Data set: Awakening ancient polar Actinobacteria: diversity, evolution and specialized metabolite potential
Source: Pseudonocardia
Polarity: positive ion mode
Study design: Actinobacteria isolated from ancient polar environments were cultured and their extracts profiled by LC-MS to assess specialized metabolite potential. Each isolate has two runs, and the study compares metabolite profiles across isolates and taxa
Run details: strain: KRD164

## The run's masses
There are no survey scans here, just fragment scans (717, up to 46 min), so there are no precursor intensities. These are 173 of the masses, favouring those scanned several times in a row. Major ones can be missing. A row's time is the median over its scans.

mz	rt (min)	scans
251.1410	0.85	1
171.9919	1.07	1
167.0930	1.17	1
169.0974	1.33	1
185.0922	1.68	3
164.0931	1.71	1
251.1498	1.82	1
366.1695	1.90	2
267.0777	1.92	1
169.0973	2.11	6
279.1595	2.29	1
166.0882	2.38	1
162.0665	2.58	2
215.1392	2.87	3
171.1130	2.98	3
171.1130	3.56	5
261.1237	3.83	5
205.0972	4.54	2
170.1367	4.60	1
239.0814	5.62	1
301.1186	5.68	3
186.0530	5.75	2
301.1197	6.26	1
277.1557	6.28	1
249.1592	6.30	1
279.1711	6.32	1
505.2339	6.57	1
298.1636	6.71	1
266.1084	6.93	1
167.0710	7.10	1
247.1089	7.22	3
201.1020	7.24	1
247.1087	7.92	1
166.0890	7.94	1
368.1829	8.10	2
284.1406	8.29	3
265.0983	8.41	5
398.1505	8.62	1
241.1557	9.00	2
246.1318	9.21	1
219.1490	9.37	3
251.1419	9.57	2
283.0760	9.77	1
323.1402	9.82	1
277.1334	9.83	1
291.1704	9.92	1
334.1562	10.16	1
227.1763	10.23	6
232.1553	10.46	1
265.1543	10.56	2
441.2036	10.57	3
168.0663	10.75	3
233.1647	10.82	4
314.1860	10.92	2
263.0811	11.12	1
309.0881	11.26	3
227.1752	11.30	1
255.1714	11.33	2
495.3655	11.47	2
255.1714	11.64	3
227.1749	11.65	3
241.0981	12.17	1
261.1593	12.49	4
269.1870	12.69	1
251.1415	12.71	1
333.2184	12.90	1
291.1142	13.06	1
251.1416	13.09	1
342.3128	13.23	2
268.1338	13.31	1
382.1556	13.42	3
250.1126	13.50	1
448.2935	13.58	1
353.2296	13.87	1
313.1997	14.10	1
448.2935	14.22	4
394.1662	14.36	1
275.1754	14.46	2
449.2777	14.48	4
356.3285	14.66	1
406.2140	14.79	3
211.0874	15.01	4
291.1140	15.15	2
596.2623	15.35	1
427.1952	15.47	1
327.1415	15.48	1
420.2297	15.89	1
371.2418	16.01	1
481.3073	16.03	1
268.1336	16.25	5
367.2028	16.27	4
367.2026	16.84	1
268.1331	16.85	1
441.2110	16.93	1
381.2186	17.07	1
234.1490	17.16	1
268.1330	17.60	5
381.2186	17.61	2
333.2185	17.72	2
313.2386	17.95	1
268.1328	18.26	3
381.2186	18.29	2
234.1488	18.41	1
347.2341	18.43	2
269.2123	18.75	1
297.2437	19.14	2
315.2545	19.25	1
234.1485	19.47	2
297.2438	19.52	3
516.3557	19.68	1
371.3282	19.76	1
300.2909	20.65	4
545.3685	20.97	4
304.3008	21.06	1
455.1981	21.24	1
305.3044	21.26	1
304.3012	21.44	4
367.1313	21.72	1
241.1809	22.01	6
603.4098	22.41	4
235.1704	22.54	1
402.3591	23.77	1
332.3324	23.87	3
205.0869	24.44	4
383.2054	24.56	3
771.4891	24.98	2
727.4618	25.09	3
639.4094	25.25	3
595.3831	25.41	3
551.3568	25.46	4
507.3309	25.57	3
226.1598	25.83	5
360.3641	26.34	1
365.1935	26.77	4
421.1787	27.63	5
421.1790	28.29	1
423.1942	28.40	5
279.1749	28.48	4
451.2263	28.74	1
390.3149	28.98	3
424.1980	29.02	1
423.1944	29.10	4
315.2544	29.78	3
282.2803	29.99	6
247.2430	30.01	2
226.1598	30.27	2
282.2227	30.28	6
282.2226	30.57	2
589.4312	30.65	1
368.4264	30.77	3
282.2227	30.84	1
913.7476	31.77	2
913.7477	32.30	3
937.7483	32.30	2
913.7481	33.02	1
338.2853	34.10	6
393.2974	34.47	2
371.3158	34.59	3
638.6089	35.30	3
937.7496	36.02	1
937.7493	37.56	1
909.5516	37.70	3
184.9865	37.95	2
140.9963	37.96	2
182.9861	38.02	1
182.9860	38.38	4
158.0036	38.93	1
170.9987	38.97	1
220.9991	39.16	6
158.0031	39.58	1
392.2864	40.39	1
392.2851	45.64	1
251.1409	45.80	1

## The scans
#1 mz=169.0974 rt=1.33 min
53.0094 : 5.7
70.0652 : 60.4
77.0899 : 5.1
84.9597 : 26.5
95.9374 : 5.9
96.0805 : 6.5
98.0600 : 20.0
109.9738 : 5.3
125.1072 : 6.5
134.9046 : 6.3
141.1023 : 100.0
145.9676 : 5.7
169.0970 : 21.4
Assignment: [M+H]+ of C8H12N2O2; best candidate, uncertain: Cyclo(-Ala-Pro), CC1N=C(O)C2CCCN2C1=O.
Possible structures for C8H12N2O2 [M+H]+ (probability):
- Cyclo(-Ala-Pro), CC1N=C(O)C2CCCN2C1=O: 0.66
- CC1C(=O)NC(=O)C2CCCN12: 0.03
- something else: 0.31
Peak formulas, by exact mass:
- m/z 169.0970 C8H13N2O2+ precursor
- m/z 141.1023 C7H13N2O+ loss of CO
- m/z 125.1072 C7H13N2+ loss of CO2
- m/z 98.0600 C5H8NO+ loss of C3H5NO
- m/z 96.0805 C6H10N+ loss of C2H3NO2
- m/z 70.0652 C4H8N+ loss of C4H5NO2

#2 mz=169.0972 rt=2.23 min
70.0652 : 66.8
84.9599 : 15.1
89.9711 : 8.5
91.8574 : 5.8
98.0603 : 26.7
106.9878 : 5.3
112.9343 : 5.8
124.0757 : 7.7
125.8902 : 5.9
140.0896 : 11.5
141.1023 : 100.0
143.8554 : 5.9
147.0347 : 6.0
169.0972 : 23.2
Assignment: Likely formula C8H12N2O2 ([M+H]+, ion C8H13N2O2+). A better scan would help confirm this.
Possible structures for C8H12N2O2 [M+H]+ (probability):
- Cyclo(-Ala-Pro), CC1N=C(O)C2CCCN2C1=O: 0.42
- something else: 0.58
Peak formulas, by exact mass:
- m/z 169.0972 C8H13N2O2+ precursor
- m/z 141.1023 C7H13N2O+ loss of CO
- m/z 124.0757 C7H10NO+ loss of CH3NO
- m/z 98.0603 C5H8NO+ loss of C3H5NO
- m/z 70.0652 C4H8N+ loss of C4H5NO2

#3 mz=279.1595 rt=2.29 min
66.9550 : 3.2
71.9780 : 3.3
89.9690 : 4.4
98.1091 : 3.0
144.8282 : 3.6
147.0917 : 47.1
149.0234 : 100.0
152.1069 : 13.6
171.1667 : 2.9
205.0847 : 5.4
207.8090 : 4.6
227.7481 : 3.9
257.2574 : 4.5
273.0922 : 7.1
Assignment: Tentatively Dibutyl phthalate, CCCCOC(=O)c1ccccc1C(=O)OCCCC or a related isomer (C16H22O4, [M+H]+).
Possible structures for C16H22O4 [M+H]+ (probability):
- Dibutyl phthalate, CCCCOC(=O)c1ccccc1C(=O)OCCCC: 0.34
- Butyl isobutyl phthalate, CCCCOC(=O)c1ccccc1C(=O)OCC(C)C: 0.05
- something else: 0.61
Peak formulas, by exact mass:
- m/z 149.0234 C8H5O3+ loss of C8H18O

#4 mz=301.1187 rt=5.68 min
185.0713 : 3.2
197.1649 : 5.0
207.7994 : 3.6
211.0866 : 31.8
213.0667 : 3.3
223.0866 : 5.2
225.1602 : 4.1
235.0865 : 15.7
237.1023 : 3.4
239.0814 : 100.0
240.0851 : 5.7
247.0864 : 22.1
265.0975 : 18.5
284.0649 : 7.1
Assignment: [M+H]+ of C16H16N2O4; best candidate, uncertain: 3,4,5-trihydroxy-1-(9H-pyrido[3,4-b]indol-1-yl)pentan-1-one, O=C(CC(O)C(O)CO)c1nccc2c1[nH]c1ccccc12.
Possible structures for C16H16N2O4 [M+H]+ (probability):
- 3,4,5-trihydroxy-1-(9H-pyrido[3,4-b]indol-1-yl)pentan-1-one, O=C(CC(O)C(O)CO)c1nccc2c1[nH]c1ccccc12: 0.53
- 3,4,5-trihydroxy-2-(9H-pyrido[3,4-b]indol-1-yl)pentanal, O=CC(c1nccc2c1[nH]c1ccccc12)C(O)C(O)CO: 0.08
- something else: 0.39
Peak formulas, by exact mass:
- m/z 265.0975 C16H13N2O2+ loss of 2 H2O
- m/z 247.0864 C16H11N2O+ loss of 3 H2O
- m/z 239.0814 C14H11N2O2+ loss of C2H6O2
- m/z 235.0865 C15H11N2O+
- m/z 223.0866 C14H11N2O+ loss of C2H6O3
- m/z 211.0866 C13H11N2O+ loss of C3H6O3

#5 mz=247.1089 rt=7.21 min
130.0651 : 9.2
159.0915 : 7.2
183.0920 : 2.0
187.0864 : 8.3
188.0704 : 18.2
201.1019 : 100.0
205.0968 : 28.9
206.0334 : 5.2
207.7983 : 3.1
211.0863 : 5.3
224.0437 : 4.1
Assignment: Putatively N-Acetyltryptophan (C13H14N2O3, [M+H]+): c1(CC(NC(C)=O)C(=O)O)c[nH]c2ccccc12.
Peak formulas, by exact mass:
- m/z 211.0863 C13H11N2O+ loss of 2 H2O
- m/z 205.0968 C11H13N2O2+ loss of C2H2O
- m/z 201.1019 C12H13N2O+ loss of CH2O2
- m/z 188.0704 C11H10NO2+ from *C(Cc1c[nH]c2ccccc12)C(=O)O
- m/z 187.0864 C11H11N2O+ loss of C2H4O2
- m/z 183.0920 C12H11N2+ loss of CH2O2 + H2O
- m/z 159.0915 C10H11N2+ tryptophan immonium
- m/z 130.0651 C9H8N+ indolylmethyl (quinolinium)

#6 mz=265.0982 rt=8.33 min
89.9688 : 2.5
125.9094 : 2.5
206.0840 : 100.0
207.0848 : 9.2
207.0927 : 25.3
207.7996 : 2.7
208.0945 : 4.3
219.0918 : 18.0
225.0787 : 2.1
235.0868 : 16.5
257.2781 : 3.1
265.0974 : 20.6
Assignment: [M+H]+ of C16H12N2O2; best candidate, uncertain: Perlolyrine, OCc1ccc(-c2nccc3c2[nH]c2ccccc23)o1.
Possible structures for C16H12N2O2 [M+H]+ (probability):
- Perlolyrine, OCc1ccc(-c2nccc3c2[nH]c2ccccc23)o1: 0.68
- [2-(9H-pyrido[3,4-b]indol-1-yl)furan-3-yl]methanol, OCc1ccoc1-c1nccc2c1[nH]c1ccccc12: 0.05
- OCc1ccc(-c2nccc3[nH]c4ccccc4c23)o1: 0.04
- something else: 0.23
Peak formulas, by exact mass:
- m/z 265.0974 C16H13N2O2+ precursor
- m/z 235.0868 C15H11N2O+ loss of CH2O
- m/z 219.0918 C15H11N2+ loss of CH2O2
- m/z 207.0927 C14H11N2+ loss of C2H2O2
- m/z 206.0840 C14H10N2+•

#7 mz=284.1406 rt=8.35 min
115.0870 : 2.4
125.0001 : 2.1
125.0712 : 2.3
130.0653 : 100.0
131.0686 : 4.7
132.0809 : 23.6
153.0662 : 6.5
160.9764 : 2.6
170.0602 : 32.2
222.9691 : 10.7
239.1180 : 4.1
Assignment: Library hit: cyclo(L-Trp-L-Pro); C16H17N3O2; [M+H]+; O=C1NC(Cc2c[nH]c3ccccc23)C(=O)N2CCCC12.
Peak formulas, by exact mass:
- m/z 239.1180 C15H15N2O+ loss of CH3NO
- m/z 170.0602 C11H8NO+ loss of C5H10N2O
- m/z 153.0662 C7H9N2O2+ from *C1NC(=O)C2CCCN2C1=O
- m/z 132.0809 C9H10N+ from *Cc1c[nH]c2ccccc12
- m/z 130.0653 C9H8N+ indolylmethyl (quinolinium)
- m/z 125.0712 C6H9N2O+ loss of C10H9NO
- m/z 115.0870 C5H11N2O+ loss of C11H7NO

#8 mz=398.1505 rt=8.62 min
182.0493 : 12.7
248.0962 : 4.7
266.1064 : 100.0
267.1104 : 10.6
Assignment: Likely 2-Methylthioribosyl-trans-zeatin, CSc1nc(NCC=C(C)CO)c2ncn(C3OC(CO)C(O)C3O)c2n1 (C16H23N5O5S, [M+H]+).
Possible structures for C16H23N5O5S [M+H]+ (probability):
- 2-Methylthioribosyl-trans-zeatin, CSc1nc(NCC=C(C)CO)c2ncn(C3OC(CO)C(O)C3O)c2n1: 0.70
- something else: 0.30
Peak formulas, by exact mass:
- m/z 266.1064 C10H20NO5S+ loss of C6H4N4

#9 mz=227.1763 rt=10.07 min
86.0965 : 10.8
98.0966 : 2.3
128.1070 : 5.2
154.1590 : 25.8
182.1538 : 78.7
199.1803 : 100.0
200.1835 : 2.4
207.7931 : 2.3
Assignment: Likely formula C12H22N2O2 ([M+H]+, ion C12H23N2O2+).
Possible structures for C12H22N2O2 [M+H]+ (probability):
- Cyclo(L-leucyl-leucyl), CC(C)CC1NC(=O)C(CC(C)C)NC1=O: 0.28
- Cyclo-(Leu-Ile), CCC(C)C1N=C(O)C(CC(C)C)N=C1O: 0.14
- cyclo(L-isoleucyl-isoleucyl), CCC(C)C1NC(=O)C(C(C)CC)NC1=O: 0.07
- something else: 0.51
Peak formulas, by exact mass:
- m/z 199.1803 C11H23N2O+ loss of CO
- m/z 182.1538 C11H20NO+ loss of CH3NO
- m/z 154.1590 C10H20N+ loss of C2H3NO2
- m/z 128.1070 C7H14NO+ loss of C5H9NO
- m/z 86.0965 C5H12N+ loss of C7H11NO2

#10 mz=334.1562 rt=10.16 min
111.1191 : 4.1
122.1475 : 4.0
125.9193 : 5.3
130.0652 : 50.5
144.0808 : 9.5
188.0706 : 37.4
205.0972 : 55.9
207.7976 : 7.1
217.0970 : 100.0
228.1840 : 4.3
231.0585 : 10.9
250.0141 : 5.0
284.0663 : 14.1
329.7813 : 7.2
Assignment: Likely O=C(O)C(Cc1c[nH]c2ccccc12)NCc1c[nH]c2ccccc12 or a close isomer (C20H19N3O2, [M+H]+).
Possible structures for C20H19N3O2 [M+H]+ (probability):
- O=C(O)C(Cc1c[nH]c2ccccc12)NCc1c[nH]c2ccccc12: 0.41
- something else: 0.59
Peak formulas, by exact mass:
- m/z 217.0970 C12H13N2O2+ loss of C8H7N
- m/z 205.0972 C11H13N2O2+ loss of C9H7N
- m/z 188.0706 C11H10NO2+ loss of C9H10N2
- m/z 144.0808 C10H10N+ loss of C10H10N2O2
- m/z 130.0652 C9H8N+

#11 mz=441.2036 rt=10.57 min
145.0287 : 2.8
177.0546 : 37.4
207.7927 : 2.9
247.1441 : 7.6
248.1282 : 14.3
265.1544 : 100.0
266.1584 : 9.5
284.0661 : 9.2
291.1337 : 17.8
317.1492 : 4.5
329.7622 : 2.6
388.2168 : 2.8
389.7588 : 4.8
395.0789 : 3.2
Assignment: [M+H]+ of C24H28N2O6; best candidate, uncertain: Diferuloyl putrescine, COc1cc(C=CC(=O)NCCCCNC(=O)C=Cc2ccc(O)c(OC)c2)ccc1O.
Possible structures for C24H28N2O6 [M+H]+ (probability):
- Diferuloyl putrescine, COc1cc(C=CC(=O)NCCCCNC(=O)C=Cc2ccc(O)c(OC)c2)ccc1O: 0.56
- COc1ccc(C=CC(=O)NCCCCNC(=O)C=Cc2ccc(OC)c(O)c2)cc1O: 0.04
- something else: 0.40
Peak formulas, by exact mass:
- m/z 317.1492 C17H21N2O4+ loss of C7H8O2
- m/z 291.1337 C15H19N2O4+ loss of C9H10O2
- m/z 265.1544 C14H21N2O3+ loss of C10H8O3
- m/z 248.1282 C14H18NO3+ loss of C10H11NO3
- m/z 247.1441 C14H19N2O2+ loss of C10H10O4
- m/z 177.0546 C10H9O3+

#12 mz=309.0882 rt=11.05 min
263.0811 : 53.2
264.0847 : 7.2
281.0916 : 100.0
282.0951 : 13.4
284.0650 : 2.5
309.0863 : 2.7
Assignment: Likely Flazin, O=C(O)c1cc2c([nH]c3ccccc32)c(-c2ccc(CO)o2)n1 (C17H12N2O4, [M+H]+).
Possible structures for C17H12N2O4 [M+H]+ (probability):
- Flazin, O=C(O)c1cc2c([nH]c3ccccc32)c(-c2ccc(CO)o2)n1: 0.76
- something else: 0.24
Peak formulas, by exact mass:
- m/z 309.0863 C17H13N2O4+ precursor
- m/z 281.0916 C16H13N2O3+ loss of CO
- m/z 263.0811 C16H11N2O2+ loss of CH2O2

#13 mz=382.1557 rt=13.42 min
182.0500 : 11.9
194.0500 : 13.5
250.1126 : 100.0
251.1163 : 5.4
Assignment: Likely CSc1nc(NCC=C(C)C)c2ncn(C3OC(CO)C(O)C3O)c2n1 (C16H23N5O4S, [M+H]+).
Possible structures for C16H23N5O4S [M+H]+ (probability):
- CSc1nc(NCC=C(C)C)c2ncn(C3OC(CO)C(O)C3O)c2n1: 0.74
- something else: 0.26
Peak formulas, by exact mass:
- m/z 250.1126 C11H16N5S+ from *n1cnc2c(NCC=C(C)C)nc(SC)nc21
- m/z 194.0500 C7H8N5S+ loss of C9H16O4
- m/z 182.0500 C6H8N5S+

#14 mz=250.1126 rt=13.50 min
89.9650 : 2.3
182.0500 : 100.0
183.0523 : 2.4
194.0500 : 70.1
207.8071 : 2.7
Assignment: [M+H]+ of C11H15N5S; best candidate, uncertain: N-(3-methylbut-2-enyl)-2-methylsulfanyl-7H-purin-6-amine, CSc1nc(NCC=C(C)C)c2[nH]cnc2n1.
Possible structures for C11H15N5S [M+H]+ (probability):
- N-(3-methylbut-2-enyl)-2-methylsulfanyl-7H-purin-6-amine, CSc1nc(NCC=C(C)C)c2[nH]cnc2n1: 0.59
- something else: 0.41
Peak formulas, by exact mass:
- m/z 194.0500 C7H8N5S+ loss of C4H8
- m/z 182.0500 C6H8N5S+ loss of C5H8

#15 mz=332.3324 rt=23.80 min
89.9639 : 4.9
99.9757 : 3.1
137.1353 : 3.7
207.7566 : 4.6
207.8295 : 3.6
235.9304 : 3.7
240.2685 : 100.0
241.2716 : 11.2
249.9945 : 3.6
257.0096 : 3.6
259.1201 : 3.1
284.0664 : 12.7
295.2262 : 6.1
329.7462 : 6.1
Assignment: Likely Benzyl-dimethyl-tetradecylammonium, CCCCCCCCCCCCCC[N+](C)(C)Cc1ccccc1 or a close isomer (C23H42N, [M]+). A better scan would help confirm this.
Peak formulas, by exact mass:
- m/z 240.2685 C16H34N+ loss of C7H8

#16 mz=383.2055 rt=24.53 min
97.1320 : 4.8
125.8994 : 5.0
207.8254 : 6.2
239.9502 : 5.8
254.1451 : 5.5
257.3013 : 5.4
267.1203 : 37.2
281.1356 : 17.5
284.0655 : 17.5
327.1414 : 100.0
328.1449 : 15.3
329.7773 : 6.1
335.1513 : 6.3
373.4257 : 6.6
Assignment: [M+Na]+ of C18H32O7; best candidate, uncertain: Tributyl citrate, CCCCOC(=O)CC(O)(CC(=O)OCCCC)C(=O)OCCCC.
Possible structures for C18H32O7 [M+Na]+ (probability):
- Tributyl citrate, CCCCOC(=O)CC(O)(CC(=O)OCCCC)C(=O)OCCCC: 0.61
- C#CCOCCOCCOCCOCCOCCC(=O)OC(C)(C)C: 0.08
- tris(2-methylpropyl) 2-hydroxypropane-1,2,3-tricarboxylate, CC(C)COC(=O)CC(O)(CC(=O)OCC(C)C)C(=O)OCC(C)C: 0.04
- something else: 0.27
Peak formulas, by exact mass:
- m/z 327.1414 C14H24NaO7+ loss of C4H8
- m/z 281.1356 C13H22NaO5+ loss of C5H10O2
- m/z 267.1203 C12H20NaO5+ loss of C6H12O2

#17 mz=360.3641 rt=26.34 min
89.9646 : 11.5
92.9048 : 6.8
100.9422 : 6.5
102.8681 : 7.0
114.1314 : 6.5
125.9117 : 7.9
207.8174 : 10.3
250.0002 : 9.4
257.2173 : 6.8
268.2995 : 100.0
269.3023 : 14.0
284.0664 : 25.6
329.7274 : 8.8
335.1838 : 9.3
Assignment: [M]+ of C25H46N: Cetalkonium, CCCCCCCCCCCCCCCC[N+](C)(C)Cc1ccccc1, or an isomer much like it. Likely class: Benzene and substituted derivatives.
Possible structures for C25H46N [M]+ (probability):
- Cetalkonium, CCCCCCCCCCCCCCCC[N+](C)(C)Cc1ccccc1: 0.43
- benzyl-dodecyl-dipropylazanium, CCCCCCCCCCCC[N+](CCC)(CCC)Cc1ccccc1: 0.03
- something else: 0.54
Peak formulas, by exact mass:
- m/z 268.2995 C18H38N+ loss of C7H8

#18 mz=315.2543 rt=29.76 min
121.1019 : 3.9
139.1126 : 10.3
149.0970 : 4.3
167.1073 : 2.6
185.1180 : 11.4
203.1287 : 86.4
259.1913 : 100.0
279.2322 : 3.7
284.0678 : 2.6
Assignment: C18H34O4, seen as [M+H]+. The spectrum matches Dibutyl sebacate, C(CCCCC(=O)OCCCC)CCCC(=O)OCCCC (MSI level 2).
Peak formulas, by exact mass:
- m/z 259.1913 C14H27O4+ from *OC(=O)CCCCCCCCC(=O)OCCCC
- m/z 203.1287 C10H19O4+ loss of C8H16
- m/z 185.1180 C10H17O3+ loss of C8H18O
- m/z 167.1073 C10H15O2+
- m/z 149.0970 C10H13O+
- m/z 139.1126 C9H15O+ loss of C9H20O3
- m/z 121.1019 C9H13+

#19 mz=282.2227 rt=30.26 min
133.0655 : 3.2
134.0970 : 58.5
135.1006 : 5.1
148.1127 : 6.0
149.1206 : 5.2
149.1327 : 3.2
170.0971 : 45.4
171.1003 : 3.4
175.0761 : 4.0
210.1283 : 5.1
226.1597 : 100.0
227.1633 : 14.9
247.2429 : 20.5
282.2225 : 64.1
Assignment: Likely formula C20H27N ([M+H]+, ion C20H28N+). Likely class: Benzene and substituted derivatives.
Possible structures for C20H27N [M+H]+ (probability):
- DBDPA, CC(C)(C)c1ccc(Nc2ccc(C(C)(C)C)cc2)cc1: 0.29
- something else: 0.71
Peak formulas, by exact mass:
- m/z 282.2225 C20H28N+ precursor
- m/z 226.1597 C16H20N+ loss of C4H8
- m/z 210.1283 C15H16N+ loss of C5H12
- m/z 170.0971 C12H12N+ loss of C8H16
- m/z 148.1127 C10H14N+ loss of C10H14
- m/z 134.0970 C9H12N+ loss of C11H16

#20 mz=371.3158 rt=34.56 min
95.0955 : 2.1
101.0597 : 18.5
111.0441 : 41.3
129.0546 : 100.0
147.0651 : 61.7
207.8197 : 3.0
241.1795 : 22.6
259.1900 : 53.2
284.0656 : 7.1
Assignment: [M+H]+ of C22H42O4. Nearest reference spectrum Di(2-ethylhexyl) adipate, C(CCCC(=O)OCC(CC)CCCC)C(=O)OCC(CC)CCCC; the fit is partial, so an isomer is as likely.
Peak formulas, by exact mass:
- m/z 259.1900 C14H27O4+ loss of C8H16
- m/z 241.1795 C14H25O3+ loss of C8H18O
- m/z 147.0651 C6H11O4+
- m/z 129.0546 C6H9O3+
- m/z 111.0441 C6H7O2+
- m/z 101.0597 C5H9O2+

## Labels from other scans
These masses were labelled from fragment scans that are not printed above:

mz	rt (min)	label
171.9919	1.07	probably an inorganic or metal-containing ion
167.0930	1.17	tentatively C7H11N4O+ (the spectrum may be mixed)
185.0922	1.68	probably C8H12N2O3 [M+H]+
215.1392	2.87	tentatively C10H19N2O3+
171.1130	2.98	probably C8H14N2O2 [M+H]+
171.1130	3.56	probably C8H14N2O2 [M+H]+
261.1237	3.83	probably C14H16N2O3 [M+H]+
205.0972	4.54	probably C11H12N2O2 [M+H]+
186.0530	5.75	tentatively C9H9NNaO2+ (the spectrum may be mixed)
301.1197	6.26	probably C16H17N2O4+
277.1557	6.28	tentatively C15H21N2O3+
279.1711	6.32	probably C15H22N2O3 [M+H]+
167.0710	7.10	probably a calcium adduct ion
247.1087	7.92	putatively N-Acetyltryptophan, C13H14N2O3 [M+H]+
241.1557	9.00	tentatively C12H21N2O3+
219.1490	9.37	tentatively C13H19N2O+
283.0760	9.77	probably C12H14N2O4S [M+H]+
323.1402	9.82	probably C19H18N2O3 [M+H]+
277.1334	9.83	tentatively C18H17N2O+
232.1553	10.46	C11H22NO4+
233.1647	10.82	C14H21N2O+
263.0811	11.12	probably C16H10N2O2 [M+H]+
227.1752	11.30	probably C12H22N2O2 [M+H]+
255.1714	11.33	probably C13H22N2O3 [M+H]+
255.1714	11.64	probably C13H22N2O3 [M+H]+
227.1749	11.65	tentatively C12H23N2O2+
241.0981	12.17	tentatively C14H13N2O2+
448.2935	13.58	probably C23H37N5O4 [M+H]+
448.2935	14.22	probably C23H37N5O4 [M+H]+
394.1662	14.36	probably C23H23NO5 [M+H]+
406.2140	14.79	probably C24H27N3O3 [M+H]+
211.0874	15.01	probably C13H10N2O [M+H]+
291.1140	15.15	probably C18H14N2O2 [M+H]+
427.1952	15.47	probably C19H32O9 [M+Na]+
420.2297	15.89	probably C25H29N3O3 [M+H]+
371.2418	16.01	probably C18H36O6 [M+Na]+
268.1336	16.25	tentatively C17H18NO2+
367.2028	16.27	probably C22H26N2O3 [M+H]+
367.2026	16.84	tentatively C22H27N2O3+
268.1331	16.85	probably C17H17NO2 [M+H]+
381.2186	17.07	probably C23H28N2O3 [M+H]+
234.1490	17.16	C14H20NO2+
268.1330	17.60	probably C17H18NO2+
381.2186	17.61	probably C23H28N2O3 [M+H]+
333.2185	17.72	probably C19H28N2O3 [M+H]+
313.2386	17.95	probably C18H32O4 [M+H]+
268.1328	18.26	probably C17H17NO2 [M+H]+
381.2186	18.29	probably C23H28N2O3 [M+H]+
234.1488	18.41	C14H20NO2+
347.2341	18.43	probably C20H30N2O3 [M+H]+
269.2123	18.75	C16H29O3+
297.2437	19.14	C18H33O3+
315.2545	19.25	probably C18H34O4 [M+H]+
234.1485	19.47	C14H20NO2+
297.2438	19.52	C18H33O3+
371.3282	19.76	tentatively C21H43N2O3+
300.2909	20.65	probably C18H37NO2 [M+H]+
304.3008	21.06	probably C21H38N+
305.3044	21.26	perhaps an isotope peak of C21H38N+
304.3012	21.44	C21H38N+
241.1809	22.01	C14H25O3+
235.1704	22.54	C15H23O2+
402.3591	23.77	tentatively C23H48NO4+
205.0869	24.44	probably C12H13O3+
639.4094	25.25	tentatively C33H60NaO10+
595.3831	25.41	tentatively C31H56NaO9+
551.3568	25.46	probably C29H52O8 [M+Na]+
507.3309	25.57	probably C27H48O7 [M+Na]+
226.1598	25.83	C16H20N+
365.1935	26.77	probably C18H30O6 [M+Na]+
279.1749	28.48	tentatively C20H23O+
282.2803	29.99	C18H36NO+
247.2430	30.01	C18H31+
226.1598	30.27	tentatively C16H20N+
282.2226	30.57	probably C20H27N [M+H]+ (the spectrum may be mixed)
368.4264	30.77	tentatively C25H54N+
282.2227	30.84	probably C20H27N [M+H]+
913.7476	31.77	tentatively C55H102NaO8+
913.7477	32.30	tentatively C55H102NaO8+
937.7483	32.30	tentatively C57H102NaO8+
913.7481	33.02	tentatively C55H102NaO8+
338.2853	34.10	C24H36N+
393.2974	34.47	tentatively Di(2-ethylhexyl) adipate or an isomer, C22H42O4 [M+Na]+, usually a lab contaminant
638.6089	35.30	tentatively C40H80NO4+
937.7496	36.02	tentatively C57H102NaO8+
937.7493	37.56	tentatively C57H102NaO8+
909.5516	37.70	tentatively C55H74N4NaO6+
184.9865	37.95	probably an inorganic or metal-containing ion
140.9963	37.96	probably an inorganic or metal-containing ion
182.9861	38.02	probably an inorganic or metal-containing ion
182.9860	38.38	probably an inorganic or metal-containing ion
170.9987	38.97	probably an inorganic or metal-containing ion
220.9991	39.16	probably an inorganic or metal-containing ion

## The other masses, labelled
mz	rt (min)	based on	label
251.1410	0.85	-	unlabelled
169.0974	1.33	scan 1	tentatively Cyclo(-Ala-Pro), C8H12N2O2 [M+H]+
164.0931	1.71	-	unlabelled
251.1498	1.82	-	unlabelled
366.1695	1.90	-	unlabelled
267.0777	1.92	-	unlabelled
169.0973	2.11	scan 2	probably C8H12N2O2 [M+H]+
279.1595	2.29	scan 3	tentatively Dibutyl phthalate or an isomer, C16H22O4 [M+H]+, usually a lab contaminant
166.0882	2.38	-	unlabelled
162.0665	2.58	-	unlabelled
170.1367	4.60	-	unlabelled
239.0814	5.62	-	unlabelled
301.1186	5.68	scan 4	tentatively 3,4,5-trihydroxy-1-(9H-pyrido[3,4-b]indol-1-yl)pentan-1-one, C16H16N2O4 [M+H]+
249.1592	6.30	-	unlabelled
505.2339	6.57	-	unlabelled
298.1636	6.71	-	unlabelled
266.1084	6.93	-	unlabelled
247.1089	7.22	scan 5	putatively N-Acetyltryptophan, C13H14N2O3 [M+H]+
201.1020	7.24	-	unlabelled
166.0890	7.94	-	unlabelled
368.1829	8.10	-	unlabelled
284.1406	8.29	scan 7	putatively cyclo(L-Trp-L-Pro), C16H17N3O2 [M+H]+
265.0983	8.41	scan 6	tentatively Perlolyrine, C16H12N2O2 [M+H]+
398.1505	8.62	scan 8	likely 2-Methylthioribosyl-trans-zeatin, C16H23N5O5S [M+H]+
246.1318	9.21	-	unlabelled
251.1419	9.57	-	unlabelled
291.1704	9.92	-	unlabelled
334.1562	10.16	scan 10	likely O=C(O)C(Cc1c[nH]c2ccccc12)NCc1c[nH]c2ccccc12 or an isomer, C20H19N3O2 [M+H]+
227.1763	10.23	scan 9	probably C12H22N2O2 [M+H]+
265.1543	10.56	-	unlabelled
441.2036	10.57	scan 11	tentatively Diferuloyl putrescine, C24H28N2O6 [M+H]+
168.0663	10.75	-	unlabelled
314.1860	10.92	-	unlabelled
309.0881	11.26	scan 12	likely Flazin, C17H12N2O4 [M+H]+
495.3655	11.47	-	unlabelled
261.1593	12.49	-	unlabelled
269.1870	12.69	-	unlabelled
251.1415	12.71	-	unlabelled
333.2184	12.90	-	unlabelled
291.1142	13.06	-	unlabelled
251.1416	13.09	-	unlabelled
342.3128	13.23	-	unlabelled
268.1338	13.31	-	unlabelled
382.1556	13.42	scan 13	likely CSc1nc(NCC=C(C)C)c2ncn(C3OC(CO)C(O)C3O)c2n1, C16H23N5O4S [M+H]+
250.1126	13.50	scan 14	tentatively N-(3-methylbut-2-enyl)-2-methylsulfanyl-7H-purin-6-amine, C11H15N5S [M+H]+
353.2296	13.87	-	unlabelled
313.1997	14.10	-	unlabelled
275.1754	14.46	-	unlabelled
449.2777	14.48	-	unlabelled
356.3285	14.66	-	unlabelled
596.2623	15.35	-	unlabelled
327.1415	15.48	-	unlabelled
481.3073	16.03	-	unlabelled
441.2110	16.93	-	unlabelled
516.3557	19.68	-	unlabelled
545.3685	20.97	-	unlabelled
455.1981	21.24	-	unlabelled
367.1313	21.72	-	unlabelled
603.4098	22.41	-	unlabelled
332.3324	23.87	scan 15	likely Benzyl-dimethyl-tetradecylammonium or an isomer, C23H42N [M]+, usually a lab contaminant
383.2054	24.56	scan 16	tentatively Tributyl citrate, C18H32O7 [M+Na]+, usually a lab contaminant
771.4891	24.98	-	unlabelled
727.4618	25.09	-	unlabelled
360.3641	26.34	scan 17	Cetalkonium or an isomer, C25H46N [M]+, usually a lab contaminant
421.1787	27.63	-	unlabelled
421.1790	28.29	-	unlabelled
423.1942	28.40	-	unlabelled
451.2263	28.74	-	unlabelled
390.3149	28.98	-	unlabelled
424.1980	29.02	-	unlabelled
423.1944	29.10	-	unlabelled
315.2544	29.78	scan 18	putatively Dibutyl sebacate, C18H34O4 [M+H]+, usually a lab contaminant
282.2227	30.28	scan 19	probably C20H27N [M+H]+
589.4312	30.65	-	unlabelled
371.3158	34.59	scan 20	tentatively Di(2-ethylhexyl) adipate or an isomer, C22H42O4 [M+H]+, usually a lab contaminant
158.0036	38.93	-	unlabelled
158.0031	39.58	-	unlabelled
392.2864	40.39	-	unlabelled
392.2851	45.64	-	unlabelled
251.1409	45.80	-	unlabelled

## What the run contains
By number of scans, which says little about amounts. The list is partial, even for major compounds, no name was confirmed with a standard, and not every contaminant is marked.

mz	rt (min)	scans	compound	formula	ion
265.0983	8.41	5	tentatively Perlolyrine	C16H12N2O2	[M+H]+
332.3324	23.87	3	likely Benzyl-dimethyl-tetradecylammonium or an isomer, usually a lab contaminant	C23H42N	[M]+
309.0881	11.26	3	likely Flazin	C17H12N2O4	[M+H]+
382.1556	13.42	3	likely CSc1nc(NCC=C(C)C)c2ncn(C3OC(CO)C(O)C3O)c2n1	C16H23N5O4S	[M+H]+
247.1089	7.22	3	putatively N-Acetyltryptophan	C13H14N2O3	[M+H]+
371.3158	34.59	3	tentatively Di(2-ethylhexyl) adipate or an isomer, usually a lab contaminant	C22H42O4	[M+H]+
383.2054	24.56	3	tentatively Tributyl citrate, usually a lab contaminant	C18H32O7	[M+Na]+
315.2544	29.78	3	putatively Dibutyl sebacate, usually a lab contaminant	C18H34O4	[M+H]+
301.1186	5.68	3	tentatively 3,4,5-trihydroxy-1-(9H-pyrido[3,4-b]indol-1-yl)pentan-1-one	C16H16N2O4	[M+H]+
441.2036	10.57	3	tentatively Diferuloyl putrescine	C24H28N2O6	[M+H]+
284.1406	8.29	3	putatively cyclo(L-Trp-L-Pro)	C16H17N3O2	[M+H]+
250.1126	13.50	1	tentatively N-(3-methylbut-2-enyl)-2-methylsulfanyl-7H-purin-6-amine	C11H15N5S	[M+H]+
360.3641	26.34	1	Cetalkonium or an isomer, usually a lab contaminant	C25H46N	[M]+
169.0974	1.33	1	tentatively Cyclo(-Ala-Pro)	C8H12N2O2	[M+H]+
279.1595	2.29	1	tentatively Dibutyl phthalate or an isomer, usually a lab contaminant	C16H22O4	[M+H]+
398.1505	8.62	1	likely 2-Methylthioribosyl-trans-zeatin	C16H23N5O5S	[M+H]+
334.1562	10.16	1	likely O=C(O)C(Cc1c[nH]c2ccccc12)NCc1c[nH]c2ccccc12 or an isomer	C20H19N3O2	[M+H]+